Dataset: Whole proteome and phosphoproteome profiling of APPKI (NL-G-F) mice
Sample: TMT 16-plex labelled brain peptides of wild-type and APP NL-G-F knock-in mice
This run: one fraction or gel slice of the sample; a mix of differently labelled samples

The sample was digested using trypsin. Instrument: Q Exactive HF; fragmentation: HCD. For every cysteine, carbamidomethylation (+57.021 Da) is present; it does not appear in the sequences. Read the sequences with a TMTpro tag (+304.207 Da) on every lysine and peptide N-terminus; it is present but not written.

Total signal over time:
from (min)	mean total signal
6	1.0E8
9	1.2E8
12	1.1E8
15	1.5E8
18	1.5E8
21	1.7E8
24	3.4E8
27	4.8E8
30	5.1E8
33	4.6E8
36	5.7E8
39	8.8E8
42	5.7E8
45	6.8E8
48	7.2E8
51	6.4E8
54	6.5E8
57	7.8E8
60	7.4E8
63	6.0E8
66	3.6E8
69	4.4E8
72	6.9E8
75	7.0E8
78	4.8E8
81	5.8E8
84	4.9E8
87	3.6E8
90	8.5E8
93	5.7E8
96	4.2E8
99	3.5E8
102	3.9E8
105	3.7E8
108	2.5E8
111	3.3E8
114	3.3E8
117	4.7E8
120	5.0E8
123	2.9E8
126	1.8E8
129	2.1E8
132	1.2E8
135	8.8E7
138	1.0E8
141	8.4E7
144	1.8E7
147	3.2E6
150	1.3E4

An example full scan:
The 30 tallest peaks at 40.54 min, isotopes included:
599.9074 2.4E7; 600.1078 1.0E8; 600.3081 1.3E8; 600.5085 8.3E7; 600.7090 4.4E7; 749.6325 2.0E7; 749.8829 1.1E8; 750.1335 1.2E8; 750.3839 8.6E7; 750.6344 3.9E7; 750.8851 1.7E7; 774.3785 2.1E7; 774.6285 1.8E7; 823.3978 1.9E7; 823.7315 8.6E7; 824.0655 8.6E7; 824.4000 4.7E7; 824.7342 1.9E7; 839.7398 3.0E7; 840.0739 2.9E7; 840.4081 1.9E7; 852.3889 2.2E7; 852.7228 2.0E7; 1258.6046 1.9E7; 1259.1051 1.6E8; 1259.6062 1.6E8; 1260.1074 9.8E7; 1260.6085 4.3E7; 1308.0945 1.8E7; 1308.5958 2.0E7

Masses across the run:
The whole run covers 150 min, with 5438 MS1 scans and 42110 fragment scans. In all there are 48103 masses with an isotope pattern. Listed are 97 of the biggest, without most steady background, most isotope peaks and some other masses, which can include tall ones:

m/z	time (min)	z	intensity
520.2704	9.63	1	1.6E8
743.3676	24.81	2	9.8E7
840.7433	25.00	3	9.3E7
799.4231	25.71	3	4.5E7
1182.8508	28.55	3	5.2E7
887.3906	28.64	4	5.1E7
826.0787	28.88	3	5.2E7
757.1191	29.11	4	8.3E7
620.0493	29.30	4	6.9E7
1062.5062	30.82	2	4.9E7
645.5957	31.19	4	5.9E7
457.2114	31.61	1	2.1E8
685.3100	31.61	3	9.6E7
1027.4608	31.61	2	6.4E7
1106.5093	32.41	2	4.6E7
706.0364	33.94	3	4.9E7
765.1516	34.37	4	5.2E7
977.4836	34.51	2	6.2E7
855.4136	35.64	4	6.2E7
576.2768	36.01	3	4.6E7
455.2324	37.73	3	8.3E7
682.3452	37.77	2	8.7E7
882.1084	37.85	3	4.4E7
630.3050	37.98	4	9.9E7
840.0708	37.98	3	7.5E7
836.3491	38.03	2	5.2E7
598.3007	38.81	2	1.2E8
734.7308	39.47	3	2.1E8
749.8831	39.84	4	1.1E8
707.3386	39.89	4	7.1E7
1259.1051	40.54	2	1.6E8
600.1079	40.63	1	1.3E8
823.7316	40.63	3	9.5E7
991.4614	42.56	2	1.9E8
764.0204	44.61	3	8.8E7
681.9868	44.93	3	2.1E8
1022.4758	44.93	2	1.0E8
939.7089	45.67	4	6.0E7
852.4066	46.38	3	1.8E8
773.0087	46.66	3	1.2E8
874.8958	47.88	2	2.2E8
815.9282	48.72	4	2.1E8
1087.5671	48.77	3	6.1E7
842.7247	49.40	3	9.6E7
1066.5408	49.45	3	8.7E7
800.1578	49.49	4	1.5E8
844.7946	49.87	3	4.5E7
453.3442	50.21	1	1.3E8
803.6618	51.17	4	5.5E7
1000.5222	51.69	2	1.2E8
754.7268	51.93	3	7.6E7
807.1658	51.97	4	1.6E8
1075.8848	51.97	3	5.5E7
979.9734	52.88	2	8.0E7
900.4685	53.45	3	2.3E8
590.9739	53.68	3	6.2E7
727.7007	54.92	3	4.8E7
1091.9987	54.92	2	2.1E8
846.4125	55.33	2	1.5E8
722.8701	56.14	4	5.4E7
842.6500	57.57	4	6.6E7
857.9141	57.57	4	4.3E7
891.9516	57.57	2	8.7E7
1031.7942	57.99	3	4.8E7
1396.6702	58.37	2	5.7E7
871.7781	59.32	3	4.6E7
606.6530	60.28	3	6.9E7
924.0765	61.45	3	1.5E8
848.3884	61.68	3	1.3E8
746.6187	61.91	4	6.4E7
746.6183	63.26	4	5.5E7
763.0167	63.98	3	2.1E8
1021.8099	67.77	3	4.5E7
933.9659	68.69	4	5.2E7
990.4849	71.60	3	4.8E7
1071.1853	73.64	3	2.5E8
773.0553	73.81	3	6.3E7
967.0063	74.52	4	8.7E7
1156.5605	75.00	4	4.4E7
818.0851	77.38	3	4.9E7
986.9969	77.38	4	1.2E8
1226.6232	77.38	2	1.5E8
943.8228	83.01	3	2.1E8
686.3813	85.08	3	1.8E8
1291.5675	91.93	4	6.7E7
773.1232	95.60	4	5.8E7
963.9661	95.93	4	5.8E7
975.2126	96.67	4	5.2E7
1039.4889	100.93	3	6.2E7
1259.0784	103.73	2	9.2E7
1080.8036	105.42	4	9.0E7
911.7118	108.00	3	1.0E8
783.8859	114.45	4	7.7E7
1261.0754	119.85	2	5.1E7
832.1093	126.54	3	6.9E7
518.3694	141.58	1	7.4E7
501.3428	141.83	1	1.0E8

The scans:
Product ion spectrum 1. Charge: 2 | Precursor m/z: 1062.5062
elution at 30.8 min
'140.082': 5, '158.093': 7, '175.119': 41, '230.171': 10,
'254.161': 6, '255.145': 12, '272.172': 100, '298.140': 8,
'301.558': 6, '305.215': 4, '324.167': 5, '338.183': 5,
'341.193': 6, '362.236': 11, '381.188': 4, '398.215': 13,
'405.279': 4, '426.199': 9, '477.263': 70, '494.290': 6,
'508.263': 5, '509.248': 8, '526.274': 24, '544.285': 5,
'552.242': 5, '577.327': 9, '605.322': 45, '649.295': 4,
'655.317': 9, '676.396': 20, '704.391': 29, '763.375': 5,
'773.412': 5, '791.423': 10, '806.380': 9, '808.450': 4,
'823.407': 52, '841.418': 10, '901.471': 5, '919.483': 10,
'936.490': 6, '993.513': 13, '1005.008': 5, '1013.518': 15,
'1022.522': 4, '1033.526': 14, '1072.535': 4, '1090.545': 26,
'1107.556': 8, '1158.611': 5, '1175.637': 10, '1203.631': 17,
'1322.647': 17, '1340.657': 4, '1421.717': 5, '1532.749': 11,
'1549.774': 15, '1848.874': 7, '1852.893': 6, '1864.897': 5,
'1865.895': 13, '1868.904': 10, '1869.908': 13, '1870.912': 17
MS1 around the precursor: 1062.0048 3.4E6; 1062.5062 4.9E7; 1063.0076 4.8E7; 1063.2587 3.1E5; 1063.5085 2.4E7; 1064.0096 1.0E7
Peptide call: GDQVSQNGLPAEQGS(ph)PR
Match confidence: very strong
Annotated peaks:
'140.082': 5 unassigned, '158.093': 7 y_1-NH3, '175.119': 41 y_1, '230.171': 10 unassigned,
'254.161': 6 y_2-H2O, '255.145': 12 y_2-NH3, '272.172': 100 y_2, '298.140': 8 PAE internal,
'301.558': 6 unassigned, '305.215': 4 cleaved tag, '324.167': 5 unassigned, '338.183': 5 unassigned,
'341.193': 6 y_3-H3PO4, '362.236': 11 b_1, '381.188': 4 unassigned, '398.215': 13 y_4-H3PO4,
'405.279': 4 unassigned, '426.199': 9 PAEQ internal, '477.263': 70 b_2, '494.290': 6 unassigned,
'508.263': 5 unassigned, '509.248': 8 unassigned, '526.274': 24 y_5-H3PO4, '544.285': 5 unassigned,
'552.242': 5 unassigned, '577.327': 9 a_3, '605.322': 45 b_3, '649.295': 4 unassigned,
'655.317': 9 y_6-H3PO4, '676.396': 20 a_4, '704.391': 29 b_4, '763.375': 5 unassigned,
'773.412': 5 b_5-H2O, '791.423': 10 b_5, '806.380': 9 unassigned, '808.450': 4 unassigned,
'823.407': 52 y_8-H3PO4, '841.418': 10 unassigned, '901.471': 5 b_6-H2O, '919.483': 10 b_6,
'936.490': 6 y_9-H3PO4, '993.513': 13 y_10-H3PO4, '1005.008': 5 unassigned, '1013.518': 15 p-H3PO4++,
'1022.522': 4 unassigned, '1033.526': 14 b_7, '1072.535': 4 b_8-H2O, '1090.545': 26 b_8,
'1107.556': 8 y_11-H3PO4, '1158.611': 5 unassigned, '1175.637': 10 a_9, '1203.631': 17 b_9,
'1322.647': 17 y_13-H3PO4, '1340.657': 4 unassigned, '1421.717': 5 y_14-H3PO4, '1532.749': 11 unassigned,
'1549.774': 15 y_15-H3PO4, '1848.874': 7 unassigned, '1852.893': 6 unassigned, '1864.897': 5 unassigned,
'1865.895': 13 unassigned, '1868.904': 10 unassigned, '1869.908': 13 unassigned, '1870.912': 17 unassigned

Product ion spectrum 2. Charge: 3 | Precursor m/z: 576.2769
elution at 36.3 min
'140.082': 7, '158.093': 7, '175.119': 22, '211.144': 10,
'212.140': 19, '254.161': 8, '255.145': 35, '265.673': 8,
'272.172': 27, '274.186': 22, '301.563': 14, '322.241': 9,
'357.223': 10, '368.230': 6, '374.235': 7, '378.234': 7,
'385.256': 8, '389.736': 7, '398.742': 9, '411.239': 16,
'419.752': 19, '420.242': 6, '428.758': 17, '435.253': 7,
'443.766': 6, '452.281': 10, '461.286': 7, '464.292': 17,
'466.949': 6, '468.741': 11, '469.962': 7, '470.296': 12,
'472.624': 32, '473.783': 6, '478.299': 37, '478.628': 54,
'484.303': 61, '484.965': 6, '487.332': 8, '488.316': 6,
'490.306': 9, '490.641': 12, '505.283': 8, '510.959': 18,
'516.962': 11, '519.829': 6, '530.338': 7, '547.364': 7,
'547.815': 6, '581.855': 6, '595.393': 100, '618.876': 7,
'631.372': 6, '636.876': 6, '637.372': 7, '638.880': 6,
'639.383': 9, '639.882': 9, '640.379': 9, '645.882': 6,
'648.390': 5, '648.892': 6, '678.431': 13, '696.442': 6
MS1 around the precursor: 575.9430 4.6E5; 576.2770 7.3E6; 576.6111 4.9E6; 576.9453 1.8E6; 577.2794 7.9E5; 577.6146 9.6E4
Peptide call: S(ph)RS(ph)RT(ph)PLLPR
Match confidence: very strong
Annotated peaks:
'140.082': 7 unassigned, '158.093': 7 y_1-NH3, '175.119': 22 y_1, '211.144': 10 unassigned,
'212.140': 19 unassigned, '254.161': 8 y_2-H2O, '255.145': 35 y_2-NH3, '265.673': 8 b_2-H3PO4++,
'272.172': 27 y_2, '274.186': 22 unassigned, '301.563': 14 unassigned, '322.241': 9 unassigned,
'357.223': 10 unassigned, '368.230': 6 y_3-NH3, '374.235': 7 unassigned, '378.234': 7 unassigned,
'385.256': 8 y_3, '389.736': 7 unassigned, '398.742': 9 unassigned, '411.239': 16 unassigned,
'419.752': 19 unassigned, '420.242': 6 unassigned, '428.758': 17 unassigned, '435.253': 7 unassigned,
'443.766': 6 unassigned, '452.281': 10 unassigned, '461.286': 7 unassigned, '464.292': 17 unassigned,
'466.949': 6 unassigned, '468.741': 11 unassigned, '469.962': 7 unassigned, '470.296': 12 unassigned,
'472.624': 32 unassigned, '473.783': 6 unassigned, '478.299': 37 unassigned, '478.628': 54 unassigned,
'484.303': 61 unassigned, '484.965': 6 unassigned, '487.332': 8 unassigned, '488.316': 6 unassigned,
'490.306': 9 unassigned, '490.641': 12 unassigned, '505.283': 8 unassigned, '510.959': 18 unassigned,
'516.962': 11 unassigned, '519.829': 6 unassigned, '530.338': 7 b_2-H3PO4, '547.364': 7 unassigned,
'547.815': 6 unassigned, '581.855': 6 unassigned, '595.393': 100 y_5, '618.876': 7 unassigned,
'631.372': 6 unassigned, '636.876': 6 unassigned, '637.372': 7 unassigned, '638.880': 6 unassigned,
'639.383': 9 unassigned, '639.882': 9 unassigned, '640.379': 9 unassigned, '645.882': 6 unassigned,
'648.390': 5 unassigned, '648.892': 6 unassigned, '678.431': 13 y_6-H3PO4, '696.442': 6 unassigned

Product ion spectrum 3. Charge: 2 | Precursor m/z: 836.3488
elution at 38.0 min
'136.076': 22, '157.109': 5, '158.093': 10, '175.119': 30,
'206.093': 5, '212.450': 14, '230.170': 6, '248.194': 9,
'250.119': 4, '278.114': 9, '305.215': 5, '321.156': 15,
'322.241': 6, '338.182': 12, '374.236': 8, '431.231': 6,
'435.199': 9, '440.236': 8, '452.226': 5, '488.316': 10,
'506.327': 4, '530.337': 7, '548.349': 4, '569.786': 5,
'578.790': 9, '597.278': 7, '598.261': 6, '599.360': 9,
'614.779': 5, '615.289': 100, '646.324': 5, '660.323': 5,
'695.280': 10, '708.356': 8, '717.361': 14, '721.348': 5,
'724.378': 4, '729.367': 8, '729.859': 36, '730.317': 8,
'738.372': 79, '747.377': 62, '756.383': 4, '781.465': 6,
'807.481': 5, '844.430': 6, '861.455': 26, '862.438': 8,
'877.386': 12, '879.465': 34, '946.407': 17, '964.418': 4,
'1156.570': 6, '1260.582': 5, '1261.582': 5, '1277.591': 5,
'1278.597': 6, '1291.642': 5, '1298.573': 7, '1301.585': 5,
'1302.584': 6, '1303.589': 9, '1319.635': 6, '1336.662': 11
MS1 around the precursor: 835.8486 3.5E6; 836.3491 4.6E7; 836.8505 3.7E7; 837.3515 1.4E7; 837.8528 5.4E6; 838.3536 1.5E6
Peptide call: S(ph)RS(ph)FDYNYR
Match confidence: very strong
Annotated peaks:
'136.076': 22 imm Y, '157.109': 5 y_1-H2O, '158.093': 10 y_1-NH3, '175.119': 30 y_1,
'206.093': 5 unassigned, '212.450': 14 unassigned, '230.170': 6 unassigned, '248.194': 9 unassigned,
'250.119': 4 unassigned, '278.114': 9 unassigned, '305.215': 5 cleaved tag, '321.156': 15 y_2-NH3,
'322.241': 6 unassigned, '338.182': 12 y_2, '374.236': 8 unassigned, '431.231': 6 unassigned,
'435.199': 9 y_3-NH3, '440.236': 8 unassigned, '452.226': 5 y_3, '488.316': 10 unassigned,
'506.327': 4 unassigned, '530.337': 7 b_2-H3PO4, '548.349': 4 unassigned, '569.786': 5 unassigned,
'578.790': 9 unassigned, '597.278': 7 y_4-H2O, '598.261': 6 y_4-NH3, '599.360': 9 unassigned,
'614.779': 5 unassigned, '615.289': 100 y_4, '646.324': 5 unassigned, '660.323': 5 unassigned,
'695.280': 10 unassigned, '708.356': 8 unassigned, '717.361': 14 unassigned, '721.348': 5 unassigned,
'724.378': 4 unassigned, '729.367': 8 unassigned, '729.859': 36 unassigned, '730.317': 8 y_5,
'738.372': 79 unassigned, '747.377': 62 unassigned, '756.383': 4 unassigned, '781.465': 6 unassigned,
'807.481': 5 unassigned, '844.430': 6 unassigned, '861.455': 26 unassigned, '862.438': 8 unassigned,
'877.386': 12 y_6, '879.465': 34 unassigned, '946.407': 17 y_7-H3PO4, '964.418': 4 unassigned,
'1156.570': 6 unassigned, '1260.582': 5 unassigned, '1261.582': 5 unassigned, '1277.591': 5 unassigned,
'1278.597': 6 unassigned, '1291.642': 5 unassigned, '1298.573': 7 unassigned, '1301.585': 5 unassigned,
'1302.584': 6 unassigned, '1303.589': 9 unassigned, '1319.635': 6 unassigned, '1336.662': 11 unassigned

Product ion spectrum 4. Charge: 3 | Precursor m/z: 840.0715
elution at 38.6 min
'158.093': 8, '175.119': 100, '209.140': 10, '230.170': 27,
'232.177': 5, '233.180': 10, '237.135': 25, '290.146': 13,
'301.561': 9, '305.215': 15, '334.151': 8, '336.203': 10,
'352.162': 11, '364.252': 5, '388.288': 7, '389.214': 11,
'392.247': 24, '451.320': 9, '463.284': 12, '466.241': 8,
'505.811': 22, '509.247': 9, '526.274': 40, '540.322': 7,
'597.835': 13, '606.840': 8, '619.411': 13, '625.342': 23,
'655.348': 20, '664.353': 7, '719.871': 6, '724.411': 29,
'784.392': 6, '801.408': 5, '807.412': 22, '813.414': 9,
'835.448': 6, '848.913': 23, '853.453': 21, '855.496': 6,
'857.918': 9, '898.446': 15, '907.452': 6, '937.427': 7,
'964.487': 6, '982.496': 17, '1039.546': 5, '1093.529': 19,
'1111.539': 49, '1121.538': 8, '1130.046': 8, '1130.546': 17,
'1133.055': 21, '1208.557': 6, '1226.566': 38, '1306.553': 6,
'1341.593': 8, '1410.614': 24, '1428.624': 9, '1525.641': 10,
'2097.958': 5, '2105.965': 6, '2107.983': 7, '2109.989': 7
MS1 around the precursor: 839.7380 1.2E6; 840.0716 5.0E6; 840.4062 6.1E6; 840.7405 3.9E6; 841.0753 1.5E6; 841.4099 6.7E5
Peptide call: SAKDS(ph)DDEEEVVHVDR
Match confidence: very strong
Annotated peaks:
'158.093': 8 y_1-NH3, '175.119': 100 y_1, '209.140': 10 VH-CO internal, '230.170': 27 unassigned,
'232.177': 5 unassigned, '233.180': 10 unassigned, '237.135': 25 VH internal, '290.146': 13 y_2,
'301.561': 9 unassigned, '305.215': 15 cleaved tag, '334.151': 8 unassigned, '336.203': 10 VVH internal,
'352.162': 11 HVD internal, '364.252': 5 a_1, '388.288': 7 unassigned, '389.214': 11 y_3,
'392.247': 24 b_1, '451.320': 9 unassigned, '463.284': 12 b_2, '466.241': 8 unassigned,
'505.811': 22 b_4++, '509.247': 9 y_4-NH3, '526.274': 40 y_4, '540.322': 7 b_5-H3PO4++,
'597.835': 13 b_6-H3PO4++, '606.840': 8 unassigned, '619.411': 13 unassigned, '625.342': 23 y_5,
'655.348': 20 b_7-H3PO4++, '664.353': 7 unassigned, '719.871': 6 b_8-H3PO4++, '724.411': 29 y_6,
'784.392': 6 b_9-H3PO4++, '801.408': 5 unassigned, '807.412': 22 p-H3PO4+++, '813.414': 9 unassigned,
'835.448': 6 y_7-H2O, '848.913': 23 b_10-H3PO4++, '853.453': 21 y_7, '855.496': 6 unassigned,
'857.918': 9 unassigned, '898.446': 15 b_11-H3PO4++, '907.452': 6 unassigned, '937.427': 7 unassigned,
'964.487': 6 y_8-H2O, '982.496': 17 y_8, '1039.546': 5 unassigned, '1093.529': 19 y_9-H2O,
'1111.539': 49 y_9, '1121.538': 8 unassigned, '1130.046': 8 unassigned, '1130.546': 17 unassigned,
'1133.055': 21 unassigned, '1208.557': 6 y_10-H2O, '1226.566': 38 y_10, '1306.553': 6 unassigned,
'1341.593': 8 y_11, '1410.614': 24 y_12-H3PO4, '1428.624': 9 unassigned, '1525.641': 10 y_13-H3PO4,
'2097.958': 5 unassigned, '2105.965': 6 unassigned, '2107.983': 7 unassigned, '2109.989': 7 unassigned

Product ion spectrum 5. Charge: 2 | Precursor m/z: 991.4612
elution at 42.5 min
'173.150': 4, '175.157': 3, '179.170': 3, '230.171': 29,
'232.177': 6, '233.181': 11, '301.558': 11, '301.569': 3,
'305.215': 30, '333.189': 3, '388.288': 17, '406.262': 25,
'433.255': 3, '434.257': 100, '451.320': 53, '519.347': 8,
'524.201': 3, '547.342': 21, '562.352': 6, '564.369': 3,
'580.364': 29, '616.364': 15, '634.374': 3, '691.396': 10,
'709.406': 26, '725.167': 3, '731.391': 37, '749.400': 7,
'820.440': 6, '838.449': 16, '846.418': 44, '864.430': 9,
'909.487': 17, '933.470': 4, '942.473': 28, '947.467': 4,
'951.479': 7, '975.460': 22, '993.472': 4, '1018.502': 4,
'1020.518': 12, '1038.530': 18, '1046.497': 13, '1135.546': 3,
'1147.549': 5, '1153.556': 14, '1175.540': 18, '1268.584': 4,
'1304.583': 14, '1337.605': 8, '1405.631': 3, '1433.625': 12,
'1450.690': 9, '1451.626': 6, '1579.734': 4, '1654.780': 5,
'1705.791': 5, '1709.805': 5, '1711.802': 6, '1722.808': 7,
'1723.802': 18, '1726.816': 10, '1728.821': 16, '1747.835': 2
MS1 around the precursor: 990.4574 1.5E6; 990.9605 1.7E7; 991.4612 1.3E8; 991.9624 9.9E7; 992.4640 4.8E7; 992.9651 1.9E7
Peptide call: EIS(ph)DDEAEEEK
Match confidence: very strong
Annotated peaks:
'173.150': 4 unassigned, '175.157': 3 unassigned, '179.170': 3 unassigned, '230.171': 29 unassigned,
'232.177': 6 unassigned, '233.181': 11 unassigned, '301.558': 11 unassigned, '301.569': 3 unassigned,
'305.215': 30 cleaved tag, '333.189': 3 unassigned, '388.288': 17 unassigned, '406.262': 25 a_1,
'433.255': 3 unassigned, '434.257': 100 b_1, '451.320': 53 y_1, '519.347': 8 a_2,
'524.201': 3 unassigned, '547.342': 21 b_2, '562.352': 6 y_2-H2O, '564.369': 3 unassigned,
'580.364': 29 y_2, '616.364': 15 b_3-H3PO4, '634.374': 3 unassigned, '691.396': 10 y_3-H2O,
'709.406': 26 y_3, '725.167': 3 unassigned, '731.391': 37 b_4-H3PO4, '749.400': 7 unassigned,
'820.440': 6 y_4-H2O, '838.449': 16 y_4, '846.418': 44 b_5-H3PO4, '864.430': 9 unassigned,
'909.487': 17 y_5, '933.470': 4 unassigned, '942.473': 28 p-H3PO4++, '947.467': 4 unassigned,
'951.479': 7 unassigned, '975.460': 22 b_6-H3PO4, '993.472': 4 unassigned, '1018.502': 4 unassigned,
'1020.518': 12 y_6-H2O, '1038.530': 18 y_6, '1046.497': 13 b_7-H3PO4, '1135.546': 3 y_7-H2O,
'1147.549': 5 unassigned, '1153.556': 14 y_7, '1175.540': 18 b_8-H3PO4, '1268.584': 4 y_8,
'1304.583': 14 b_9-H3PO4, '1337.605': 8 y_9-H3PO4, '1405.631': 3 unassigned, '1433.625': 12 b_10-H3PO4,
'1450.690': 9 y_10-H3PO4, '1451.626': 6 unassigned, '1579.734': 4 unassigned, '1654.780': 5 unassigned,
'1705.791': 5 unassigned, '1709.805': 5 unassigned, '1711.802': 6 unassigned, '1722.808': 7 unassigned,
'1723.802': 18 unassigned, '1726.816': 10 unassigned, '1728.821': 16 unassigned, '1747.835': 2 unassigned

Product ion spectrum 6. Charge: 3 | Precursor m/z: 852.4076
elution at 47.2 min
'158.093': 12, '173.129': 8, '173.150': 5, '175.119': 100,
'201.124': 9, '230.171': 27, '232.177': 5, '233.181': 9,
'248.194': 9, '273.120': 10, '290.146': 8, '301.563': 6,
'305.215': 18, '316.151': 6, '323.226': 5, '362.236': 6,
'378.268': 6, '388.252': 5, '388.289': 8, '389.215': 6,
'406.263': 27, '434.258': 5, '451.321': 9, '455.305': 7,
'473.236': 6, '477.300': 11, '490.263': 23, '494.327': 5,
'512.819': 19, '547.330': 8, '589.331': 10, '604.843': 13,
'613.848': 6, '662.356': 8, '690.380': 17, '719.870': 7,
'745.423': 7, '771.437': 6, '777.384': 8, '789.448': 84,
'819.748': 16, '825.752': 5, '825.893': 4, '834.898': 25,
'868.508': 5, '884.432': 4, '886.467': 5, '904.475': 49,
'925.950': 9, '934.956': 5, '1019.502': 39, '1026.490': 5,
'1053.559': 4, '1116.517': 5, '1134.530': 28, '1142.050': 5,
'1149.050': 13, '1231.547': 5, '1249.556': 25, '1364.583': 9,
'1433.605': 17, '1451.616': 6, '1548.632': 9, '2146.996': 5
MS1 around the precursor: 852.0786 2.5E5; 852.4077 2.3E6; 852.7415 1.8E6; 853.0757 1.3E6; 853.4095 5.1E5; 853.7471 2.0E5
Peptide call: TAKDS(ph)DDDDDVTVTVDR
Match confidence: very strong
Annotated peaks:
'158.093': 12 y_1-NH3, '173.129': 8 VT-CO internal, '173.150': 5 unassigned, '175.119': 100 y_1,
'201.124': 9 VT internal, '230.171': 27 unassigned, '232.177': 5 unassigned, '233.181': 9 unassigned,
'248.194': 9 unassigned, '273.120': 10 y_2-NH3, '290.146': 8 y_2, '301.563': 6 unassigned,
'305.215': 18 cleaved tag, '316.151': 6 DVT internal, '323.226': 5 unassigned, '362.236': 6 unassigned,
'378.268': 6 a_1, '388.252': 5 unassigned, '388.289': 8 unassigned, '389.215': 6 y_3,
'406.263': 27 b_1, '434.258': 5 unassigned, '451.321': 9 unassigned, '455.305': 7 b_3++,
'473.236': 6 y_4-NH3, '477.300': 11 b_2, '490.263': 23 y_4, '494.327': 5 unassigned,
'512.819': 19 b_4++, '547.330': 8 b_5-H3PO4++, '589.331': 10 y_5, '604.843': 13 b_6-H3PO4++,
'613.848': 6 unassigned, '662.356': 8 b_7-H3PO4++, '690.380': 17 y_6, '719.870': 7 b_8-H3PO4++,
'745.423': 7 unassigned, '771.437': 6 y_7-H2O, '777.384': 8 b_9-H3PO4++, '789.448': 84 y_7,
'819.748': 16 p-H3PO4+++, '825.752': 5 unassigned, '825.893': 4 unassigned, '834.898': 25 b_10-H3PO4++,
'868.508': 5 unassigned, '884.432': 4 b_11-H3PO4++, '886.467': 5 y_8-H2O, '904.475': 49 y_8,
'925.950': 9 unassigned, '934.956': 5 b_12-H3PO4++, '1019.502': 39 y_9, '1026.490': 5 y_16-H3PO4++,
'1053.559': 4 unassigned, '1116.517': 5 y_10-H2O, '1134.530': 28 y_10, '1142.050': 5 unassigned,
'1149.050': 13 unassigned, '1231.547': 5 y_11-H2O, '1249.556': 25 y_11, '1364.583': 9 y_12,
'1433.605': 17 y_13-H3PO4, '1451.616': 6 unassigned, '1548.632': 9 y_14-H3PO4, '2146.996': 5 unassigned

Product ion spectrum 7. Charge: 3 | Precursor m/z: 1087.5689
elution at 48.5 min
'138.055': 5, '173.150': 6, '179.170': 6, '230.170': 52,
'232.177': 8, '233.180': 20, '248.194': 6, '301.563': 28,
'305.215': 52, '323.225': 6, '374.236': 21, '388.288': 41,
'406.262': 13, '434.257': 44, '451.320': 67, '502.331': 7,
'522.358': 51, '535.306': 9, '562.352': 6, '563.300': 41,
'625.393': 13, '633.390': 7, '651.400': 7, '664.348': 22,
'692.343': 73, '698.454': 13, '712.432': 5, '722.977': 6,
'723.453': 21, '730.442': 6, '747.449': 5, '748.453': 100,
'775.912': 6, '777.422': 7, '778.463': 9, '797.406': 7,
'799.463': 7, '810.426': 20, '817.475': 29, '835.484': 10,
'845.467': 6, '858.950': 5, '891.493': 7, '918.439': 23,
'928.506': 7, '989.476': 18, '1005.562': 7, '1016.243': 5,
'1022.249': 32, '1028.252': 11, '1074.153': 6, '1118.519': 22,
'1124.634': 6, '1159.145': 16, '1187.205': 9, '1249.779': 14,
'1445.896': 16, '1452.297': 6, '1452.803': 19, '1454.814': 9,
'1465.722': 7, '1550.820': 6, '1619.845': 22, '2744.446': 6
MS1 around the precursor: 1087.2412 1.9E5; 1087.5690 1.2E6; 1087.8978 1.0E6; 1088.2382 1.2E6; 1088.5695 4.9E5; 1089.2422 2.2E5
Peptide call: EEEPEAEKS(ph)PVKS(ph)PEAK
Match confidence: very strong
Annotated peaks:
'138.055': 5 unassigned, '173.150': 6 unassigned, '179.170': 6 unassigned, '230.170': 52 unassigned,
'232.177': 8 unassigned, '233.180': 20 unassigned, '248.194': 6 unassigned, '301.563': 28 unassigned,
'305.215': 52 cleaved tag, '323.225': 6 unassigned, '374.236': 21 unassigned, '388.288': 41 unassigned,
'406.262': 13 a_1, '434.257': 44 b_1, '451.320': 67 y_1, '502.331': 7 unassigned,
'522.358': 51 y_2, '535.306': 9 a_2, '562.352': 6 EK internal, '563.300': 41 b_2,
'625.393': 13 y_6-H3PO4++, '633.390': 7 y_3-H2O, '651.400': 7 y_3, '664.348': 22 a_3,
'692.343': 73 b_3, '698.454': 13 unassigned, '712.432': 5 unassigned, '722.977': 6 unassigned,
'723.453': 21 y_8-H3PO4++, '730.442': 6 y_4-H2O, '747.449': 5 unassigned, '748.453': 100 y_4,
'775.912': 6 b_8++, '777.422': 7 unassigned, '778.463': 9 unassigned, '797.406': 7 unassigned,
'799.463': 7 unassigned, '810.426': 20 b_9-H3PO4++, '817.475': 29 y_5-H3PO4, '835.484': 10 unassigned,
'845.467': 6 unassigned, '858.950': 5 b_10-H3PO4++, '891.493': 7 unassigned, '918.439': 23 b_5,
'928.506': 7 unassigned, '989.476': 18 b_6, '1005.562': 7 unassigned, '1016.243': 5 unassigned,
'1022.249': 32 unassigned, '1028.252': 11 unassigned, '1074.153': 6 unassigned, '1118.519': 22 b_7,
'1124.634': 6 b_12-H3PO4++, '1159.145': 16 unassigned, '1187.205': 9 unassigned, '1249.779': 14 y_6-H3PO4,
'1445.896': 16 y_8-H3PO4, '1452.297': 6 unassigned, '1452.803': 19 unassigned, '1454.814': 9 unassigned,
'1465.722': 7 unassigned, '1550.820': 6 b_8, '1619.845': 22 b_9-H3PO4, '2744.446': 6 unassigned

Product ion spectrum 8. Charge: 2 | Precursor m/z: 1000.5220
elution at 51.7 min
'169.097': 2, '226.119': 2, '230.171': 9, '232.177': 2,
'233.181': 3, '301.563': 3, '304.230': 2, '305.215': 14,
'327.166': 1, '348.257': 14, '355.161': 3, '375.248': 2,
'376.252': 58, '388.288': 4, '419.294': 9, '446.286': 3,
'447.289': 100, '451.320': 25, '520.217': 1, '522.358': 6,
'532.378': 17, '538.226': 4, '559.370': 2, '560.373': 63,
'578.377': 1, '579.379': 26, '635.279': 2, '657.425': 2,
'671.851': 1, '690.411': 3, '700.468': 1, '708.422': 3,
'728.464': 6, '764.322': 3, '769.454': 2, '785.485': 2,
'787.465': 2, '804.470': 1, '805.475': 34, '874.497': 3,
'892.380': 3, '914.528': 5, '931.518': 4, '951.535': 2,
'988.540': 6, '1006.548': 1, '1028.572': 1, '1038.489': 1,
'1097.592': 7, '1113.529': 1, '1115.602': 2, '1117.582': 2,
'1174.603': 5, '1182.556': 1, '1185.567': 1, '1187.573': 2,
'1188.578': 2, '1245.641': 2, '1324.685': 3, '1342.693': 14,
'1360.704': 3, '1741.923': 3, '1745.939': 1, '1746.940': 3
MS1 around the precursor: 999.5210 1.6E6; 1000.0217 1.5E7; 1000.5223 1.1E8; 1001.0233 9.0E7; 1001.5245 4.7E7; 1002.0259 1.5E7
Peptide call: AALPAGEGGS(ph)PEGAK
Match confidence: very strong
Annotated peaks:
'169.097': 2 PA internal, '226.119': 2 PAG internal, '230.171': 9 unassigned, '232.177': 2 unassigned,
'233.181': 3 unassigned, '301.563': 3 unassigned, '304.230': 2 unassigned, '305.215': 14 cleaved tag,
'327.166': 1 unassigned, '348.257': 14 a_1, '355.161': 3 PAGE internal, '375.248': 2 unassigned,
'376.252': 58 b_1, '388.288': 4 unassigned, '419.294': 9 a_2, '446.286': 3 unassigned,
'447.289': 100 b_2, '451.320': 25 y_1, '520.217': 1 unassigned, '522.358': 6 y_2,
'532.378': 17 a_3, '538.226': 4 unassigned, '559.370': 2 unassigned, '560.373': 63 b_3,
'578.377': 1 unassigned, '579.379': 26 y_3, '635.279': 2 unassigned, '657.425': 2 b_4,
'671.851': 1 y_12-H3PO4++, '690.411': 3 y_4-H2O, '700.468': 1 a_5, '708.422': 3 y_4,
'728.464': 6 b_5, '764.322': 3 unassigned, '769.454': 2 unassigned, '785.485': 2 b_6,
'787.465': 2 y_5-H2O, '804.470': 1 unassigned, '805.475': 34 y_5, '874.497': 3 y_6-H3PO4,
'892.380': 3 unassigned, '914.528': 5 b_7, '931.518': 4 y_7-H3PO4, '951.535': 2 p-H3PO4++,
'988.540': 6 y_8-H3PO4, '1006.548': 1 unassigned, '1028.572': 1 b_9, '1038.489': 1 unassigned,
'1097.592': 7 b_10-H3PO4, '1113.529': 1 unassigned, '1115.602': 2 unassigned, '1117.582': 2 y_9-H3PO4,
'1174.603': 5 y_10-H3PO4, '1182.556': 1 unassigned, '1185.567': 1 unassigned, '1187.573': 2 unassigned,
'1188.578': 2 unassigned, '1245.641': 2 y_11-H3PO4, '1324.685': 3 unassigned, '1342.693': 14 y_12-H3PO4,
'1360.704': 3 unassigned, '1741.923': 3 unassigned, '1745.939': 1 unassigned, '1746.940': 3 unassigned

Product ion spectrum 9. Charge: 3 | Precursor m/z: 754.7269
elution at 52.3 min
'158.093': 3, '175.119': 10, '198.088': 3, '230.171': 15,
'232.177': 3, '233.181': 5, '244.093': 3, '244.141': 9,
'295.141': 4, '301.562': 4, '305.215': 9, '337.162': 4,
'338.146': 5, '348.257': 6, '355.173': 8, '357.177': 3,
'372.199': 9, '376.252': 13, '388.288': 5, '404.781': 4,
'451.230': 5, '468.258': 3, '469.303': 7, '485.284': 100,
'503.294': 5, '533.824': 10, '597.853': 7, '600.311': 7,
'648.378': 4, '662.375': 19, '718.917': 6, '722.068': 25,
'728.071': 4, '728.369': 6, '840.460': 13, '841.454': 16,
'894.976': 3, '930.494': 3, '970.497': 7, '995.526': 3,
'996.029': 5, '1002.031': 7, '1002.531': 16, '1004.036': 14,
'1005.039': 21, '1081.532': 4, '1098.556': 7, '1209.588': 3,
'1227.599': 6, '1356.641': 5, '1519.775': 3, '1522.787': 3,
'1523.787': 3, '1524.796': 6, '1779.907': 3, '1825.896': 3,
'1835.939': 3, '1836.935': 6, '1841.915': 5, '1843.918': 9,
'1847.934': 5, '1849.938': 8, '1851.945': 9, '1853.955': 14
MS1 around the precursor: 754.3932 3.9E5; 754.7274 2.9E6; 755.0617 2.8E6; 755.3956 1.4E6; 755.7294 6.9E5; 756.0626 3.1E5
Peptide call: AKEEQELQDIQS(ph)R
Match confidence: very strong
Annotated peaks:
'158.093': 3 y_1-NH3, '175.119': 10 y_1, '198.088': 3 unassigned, '230.171': 15 unassigned,
'232.177': 3 unassigned, '233.181': 5 unassigned, '244.093': 3 QD internal, '244.141': 9 y_2-H3PO4,
'295.141': 4 unassigned, '301.562': 4 unassigned, '305.215': 9 cleaved tag, '337.162': 4 unassigned,
'338.146': 5 unassigned, '348.257': 6 a_1, '355.173': 8 unassigned, '357.177': 3 LQD internal,
'372.199': 9 y_3-H3PO4, '376.252': 13 b_1, '388.288': 5 unassigned, '404.781': 4 b_2++,
'451.230': 5 unassigned, '468.258': 3 unassigned, '469.303': 7 b_3++, '485.284': 100 y_4-H3PO4,
'503.294': 5 unassigned, '533.824': 10 b_4++, '597.853': 7 b_5++, '600.311': 7 y_5-H3PO4,
'648.378': 4 unassigned, '662.375': 19 b_6++, '718.917': 6 b_7++, '722.068': 25 p-H3PO4+++,
'728.071': 4 unassigned, '728.369': 6 y_6-H3PO4, '840.460': 13 b_9++, '841.454': 16 y_7-H3PO4,
'894.976': 3 y_12-H3PO4++, '930.494': 3 unassigned, '970.497': 7 y_8-H3PO4, '995.526': 3 unassigned,
'996.029': 5 unassigned, '1002.031': 7 unassigned, '1002.531': 16 unassigned, '1004.036': 14 unassigned,
'1005.039': 21 unassigned, '1081.532': 4 unassigned, '1098.556': 7 y_9-H3PO4, '1209.588': 3 unassigned,
'1227.599': 6 y_10-H3PO4, '1356.641': 5 y_11-H3PO4, '1519.775': 3 unassigned, '1522.787': 3 unassigned,
'1523.787': 3 unassigned, '1524.796': 6 unassigned, '1779.907': 3 unassigned, '1825.896': 3 unassigned,
'1835.939': 3 unassigned, '1836.935': 6 unassigned, '1841.915': 5 unassigned, '1843.918': 9 unassigned,
'1847.934': 5 unassigned, '1849.938': 8 unassigned, '1851.945': 9 unassigned, '1853.955': 14 unassigned

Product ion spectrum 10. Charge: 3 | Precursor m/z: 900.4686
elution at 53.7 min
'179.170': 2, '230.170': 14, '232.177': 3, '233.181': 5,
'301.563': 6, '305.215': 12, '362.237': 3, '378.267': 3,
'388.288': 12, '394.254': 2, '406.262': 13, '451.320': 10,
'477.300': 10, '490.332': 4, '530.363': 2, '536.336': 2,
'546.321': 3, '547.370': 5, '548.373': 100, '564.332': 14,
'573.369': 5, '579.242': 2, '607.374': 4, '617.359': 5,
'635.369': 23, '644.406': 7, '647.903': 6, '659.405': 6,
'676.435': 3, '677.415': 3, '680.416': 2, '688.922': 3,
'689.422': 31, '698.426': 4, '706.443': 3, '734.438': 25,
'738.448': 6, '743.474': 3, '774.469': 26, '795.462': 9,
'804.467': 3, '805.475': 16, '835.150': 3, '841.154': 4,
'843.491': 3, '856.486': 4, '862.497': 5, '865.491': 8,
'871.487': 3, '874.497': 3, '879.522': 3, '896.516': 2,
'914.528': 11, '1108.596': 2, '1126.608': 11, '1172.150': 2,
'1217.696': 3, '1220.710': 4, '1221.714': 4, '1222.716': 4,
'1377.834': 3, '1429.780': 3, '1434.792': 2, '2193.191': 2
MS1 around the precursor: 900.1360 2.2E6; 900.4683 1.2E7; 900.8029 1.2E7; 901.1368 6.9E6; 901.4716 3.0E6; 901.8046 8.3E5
Peptide call: TASAVAGKT(ph)PDAS(ph)PEPK
Match confidence: very strong
Annotated peaks:
'179.170': 2 unassigned, '230.170': 14 unassigned, '232.177': 3 unassigned, '233.181': 5 unassigned,
'301.563': 6 unassigned, '305.215': 12 cleaved tag, '362.237': 3 unassigned, '378.267': 3 a_1,
'388.288': 12 unassigned, '394.254': 2 unassigned, '406.262': 13 b_1, '451.320': 10 y_1,
'477.300': 10 b_2, '490.332': 4 GK internal, '530.363': 2 y_2-H2O, '536.336': 2 a_3,
'546.321': 3 b_3-H2O, '547.370': 5 unassigned, '548.373': 100 y_2, '564.332': 14 b_3,
'573.369': 5 unassigned, '579.242': 2 unassigned, '607.374': 4 a_4, '617.359': 5 b_4-H2O,
'635.369': 23 b_4, '644.406': 7 unassigned, '647.903': 6 b_8++, '659.405': 6 y_3-H2O,
'676.435': 3 unassigned, '677.415': 3 y_3, '680.416': 2 unassigned, '688.922': 3 unassigned,
'689.422': 31 b_9-H3PO4++, '698.426': 4 unassigned, '706.443': 3 a_5, '734.438': 25 b_5,
'738.448': 6 unassigned, '743.474': 3 unassigned, '774.469': 26 y_4, '795.462': 9 b_11-H3PO4++,
'804.467': 3 unassigned, '805.475': 16 b_6, '835.150': 3 unassigned, '841.154': 4 unassigned,
'843.491': 3 y_5-H3PO4, '856.486': 4 unassigned, '862.497': 5 b_7, '865.491': 8 unassigned,
'871.487': 3 unassigned, '874.497': 3 unassigned, '879.522': 3 unassigned, '896.516': 2 unassigned,
'914.528': 11 y_6-H3PO4, '1108.596': 2 unassigned, '1126.608': 11 y_8-H3PO4, '1172.150': 2 unassigned,
'1217.696': 3 unassigned, '1220.710': 4 unassigned, '1221.714': 4 unassigned, '1222.716': 4 unassigned,
'1377.834': 3 b_9-H3PO4, '1429.780': 3 unassigned, '1434.792': 2 unassigned, '2193.191': 2 unassigned

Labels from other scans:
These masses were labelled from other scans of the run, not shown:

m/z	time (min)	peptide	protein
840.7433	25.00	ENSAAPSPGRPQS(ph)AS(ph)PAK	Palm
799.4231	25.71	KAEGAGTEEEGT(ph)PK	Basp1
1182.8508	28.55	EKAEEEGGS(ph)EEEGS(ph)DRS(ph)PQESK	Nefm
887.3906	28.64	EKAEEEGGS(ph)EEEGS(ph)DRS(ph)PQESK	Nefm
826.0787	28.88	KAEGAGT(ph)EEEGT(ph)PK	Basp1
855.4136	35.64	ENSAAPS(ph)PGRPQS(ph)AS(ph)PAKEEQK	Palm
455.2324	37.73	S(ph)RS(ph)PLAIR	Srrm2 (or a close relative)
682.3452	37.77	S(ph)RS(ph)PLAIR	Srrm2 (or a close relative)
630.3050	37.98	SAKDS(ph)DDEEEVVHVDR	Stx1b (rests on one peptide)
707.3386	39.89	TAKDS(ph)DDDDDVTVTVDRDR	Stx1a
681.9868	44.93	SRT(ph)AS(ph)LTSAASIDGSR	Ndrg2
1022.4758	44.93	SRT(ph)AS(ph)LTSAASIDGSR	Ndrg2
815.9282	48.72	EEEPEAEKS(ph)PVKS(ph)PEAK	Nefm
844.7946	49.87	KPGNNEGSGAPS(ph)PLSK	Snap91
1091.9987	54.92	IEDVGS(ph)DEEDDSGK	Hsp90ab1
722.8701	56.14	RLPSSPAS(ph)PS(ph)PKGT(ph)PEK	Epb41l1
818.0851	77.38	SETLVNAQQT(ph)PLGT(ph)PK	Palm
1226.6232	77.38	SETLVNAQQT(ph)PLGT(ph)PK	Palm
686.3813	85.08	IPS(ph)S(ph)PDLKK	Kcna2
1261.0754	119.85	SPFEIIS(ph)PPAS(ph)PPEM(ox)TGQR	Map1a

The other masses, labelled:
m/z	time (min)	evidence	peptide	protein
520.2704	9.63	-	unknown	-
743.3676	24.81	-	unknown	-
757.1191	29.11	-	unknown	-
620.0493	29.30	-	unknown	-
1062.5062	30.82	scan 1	GDQVSQNGLPAEQGS(ph)PR	Sptbn1
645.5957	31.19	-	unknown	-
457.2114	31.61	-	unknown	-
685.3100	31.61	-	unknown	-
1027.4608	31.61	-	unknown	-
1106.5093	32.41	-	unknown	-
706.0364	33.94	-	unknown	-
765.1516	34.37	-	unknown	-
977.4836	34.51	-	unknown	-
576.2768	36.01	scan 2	S(ph)RS(ph)RT(ph)PLLPR	Srrm2
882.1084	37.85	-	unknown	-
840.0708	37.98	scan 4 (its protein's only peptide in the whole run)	SAKDS(ph)DDEEEVVHVDR	Stx1b (rests on one peptide)
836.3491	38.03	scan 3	S(ph)RS(ph)FDYNYR	Srsf10
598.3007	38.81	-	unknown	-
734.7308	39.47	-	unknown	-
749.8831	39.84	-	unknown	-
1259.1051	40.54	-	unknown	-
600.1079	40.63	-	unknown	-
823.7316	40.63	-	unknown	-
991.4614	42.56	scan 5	EIS(ph)DDEAEEEK	Hsp90ab1
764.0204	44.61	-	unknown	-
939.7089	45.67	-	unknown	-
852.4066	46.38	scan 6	TAKDS(ph)DDDDDVTVTVDR	Stx1a
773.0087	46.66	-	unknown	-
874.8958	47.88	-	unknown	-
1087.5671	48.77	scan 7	EEEPEAEKS(ph)PVKS(ph)PEAK	Nefm
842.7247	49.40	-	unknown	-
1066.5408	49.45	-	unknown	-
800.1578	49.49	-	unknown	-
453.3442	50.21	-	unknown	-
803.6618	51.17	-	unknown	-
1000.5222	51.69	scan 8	AALPAGEGGS(ph)PEGAK	Amph
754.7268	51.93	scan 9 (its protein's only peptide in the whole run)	AKEEQELQDIQS(ph)R	Gpm6b (rests on one peptide)
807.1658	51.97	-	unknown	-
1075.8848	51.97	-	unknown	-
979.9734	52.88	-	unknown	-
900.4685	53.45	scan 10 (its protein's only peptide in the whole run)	TASAVAGKT(ph)PDAS(ph)PEPK	Psmd1 (rests on one peptide)
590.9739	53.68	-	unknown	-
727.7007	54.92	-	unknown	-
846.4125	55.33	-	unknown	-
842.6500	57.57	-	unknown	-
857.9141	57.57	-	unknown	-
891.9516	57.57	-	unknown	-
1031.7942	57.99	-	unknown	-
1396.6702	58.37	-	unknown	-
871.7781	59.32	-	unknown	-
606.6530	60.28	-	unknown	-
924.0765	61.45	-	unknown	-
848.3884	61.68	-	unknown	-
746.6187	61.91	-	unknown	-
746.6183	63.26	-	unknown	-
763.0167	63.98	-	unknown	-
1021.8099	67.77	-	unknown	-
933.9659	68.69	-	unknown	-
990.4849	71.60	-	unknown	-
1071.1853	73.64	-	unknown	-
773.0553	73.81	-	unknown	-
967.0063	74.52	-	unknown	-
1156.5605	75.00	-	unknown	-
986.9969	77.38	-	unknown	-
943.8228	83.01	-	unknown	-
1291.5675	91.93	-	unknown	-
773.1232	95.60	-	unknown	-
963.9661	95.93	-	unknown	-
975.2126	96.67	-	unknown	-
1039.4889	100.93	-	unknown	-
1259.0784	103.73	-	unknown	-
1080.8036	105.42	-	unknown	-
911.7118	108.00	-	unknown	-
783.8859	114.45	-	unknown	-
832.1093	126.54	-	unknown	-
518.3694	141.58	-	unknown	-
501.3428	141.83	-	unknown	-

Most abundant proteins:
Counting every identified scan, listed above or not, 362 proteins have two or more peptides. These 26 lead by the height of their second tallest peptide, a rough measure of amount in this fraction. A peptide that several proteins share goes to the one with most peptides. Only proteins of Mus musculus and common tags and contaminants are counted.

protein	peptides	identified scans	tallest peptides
Heat shock protein HSP 90-beta (Hsp90ab1, P11499)	3	23	2.1E8 1.9E8 2.5E6
Paralemmin-1 (Palm, Q9Z0P4)	4	18	1.5E8 9.3E7 6.2E7
Syntaxin-1A (Stx1a, O35526)	2	31	1.8E8 7.1E7
Neurofilament medium polypeptide (Nefm, P08553)	7	22	2.1E8 5.1E7 1.4E7
Serine/arginine repetitive matrix protein 2 (Srrm2, Q8BTI8)	33	61	8.3E7 4.6E7 1.2E7
Erythrocyte membrane protein band 4.1 like 1 (Epb41l1, E9PV14)	14	31	5.4E7 3.3E7 1.4E6
Tubulin polymerization-promoting protein (Tppp, Q7TQD2)	5	10	4.0E7 3.1E7 1.3E6
Microtubule-associated protein 1A (Map1a, Q9QYR6)	29	75	5.1E7 2.4E7 1.9E7
Rab-like protein 6 (Rabl6, Q5U3K5)	3	13	2.5E7 1.9E7 3.9E5
Neurofilament heavy polypeptide (Nefh, P19246)	14	23	1.6E7 1.5E7 1.4E7
Monocarboxylate transporter 1 (Slc16a1, P53986)	2	6	1.7E7 1.4E7
Heat shock protein HSP 90-alpha (Hsp90aa1, P07901)	5	20	4.0E7 1.2E7 6.5E6
Glutamate receptor ionotropic, NMDA 2B (Grin2b, Q01097)	4	10	1.9E7 1.1E7 0
Hepatic and glial cell adhesion molecule (Hepacam, Q640R3)	3	14	1.9E7 1.0E7 0
Neuronal membrane glycoprotein M6-a (Gpm6a, P35802)	4	25	1.1E7 9.6E6 0
Heterogeneous nuclear ribonucleoprotein A1 (Hnrnpa1, P49312)	2	6	1.2E7 8.6E6
Myristoylated alanine-rich C-kinase substrate (Marcks, P26645)	6	25	8.9E6 7.9E6 3.0E6
Spectrin beta chain, non-erythrocytic 1 (Sptbn1, Q62261)	8	24	4.9E7 7.5E6 1.9E6
Nuclear ubiquitous casein and cyclin-dependent kinase substrate 1 (Nucks1, Q80XU3)	5	9	1.2E7 7.5E6 2.3E6
Brain acid soluble protein 1 (Basp1, Q91XV3)	7	31	5.2E7 7.3E6 2.3E6
SH3-containing GRB2-like protein 3-interacting protein 1 (Sgip1, Q8VD37)	7	17	7.7E6 7.3E6 5.7E6
Amphiphysin (Amph, Q7TQF7)	2	7	1.2E8 7.1E6
Ankyrin-2 (Ank2, Q8C8R3)	15	26	6.7E6 6.4E6 5.8E6
Microtubule-associated protein 1B (Map1b, P14873)	25	72	2.8E7 6.3E6 4.3E6
Microtubule-associated protein 2 (Map2, P20357)	17	36	1.1E7 5.3E6 2.5E6
Protein piccolo (Pclo, Q9QYX7)	16	35	5.2E6 5.2E6 2.1E6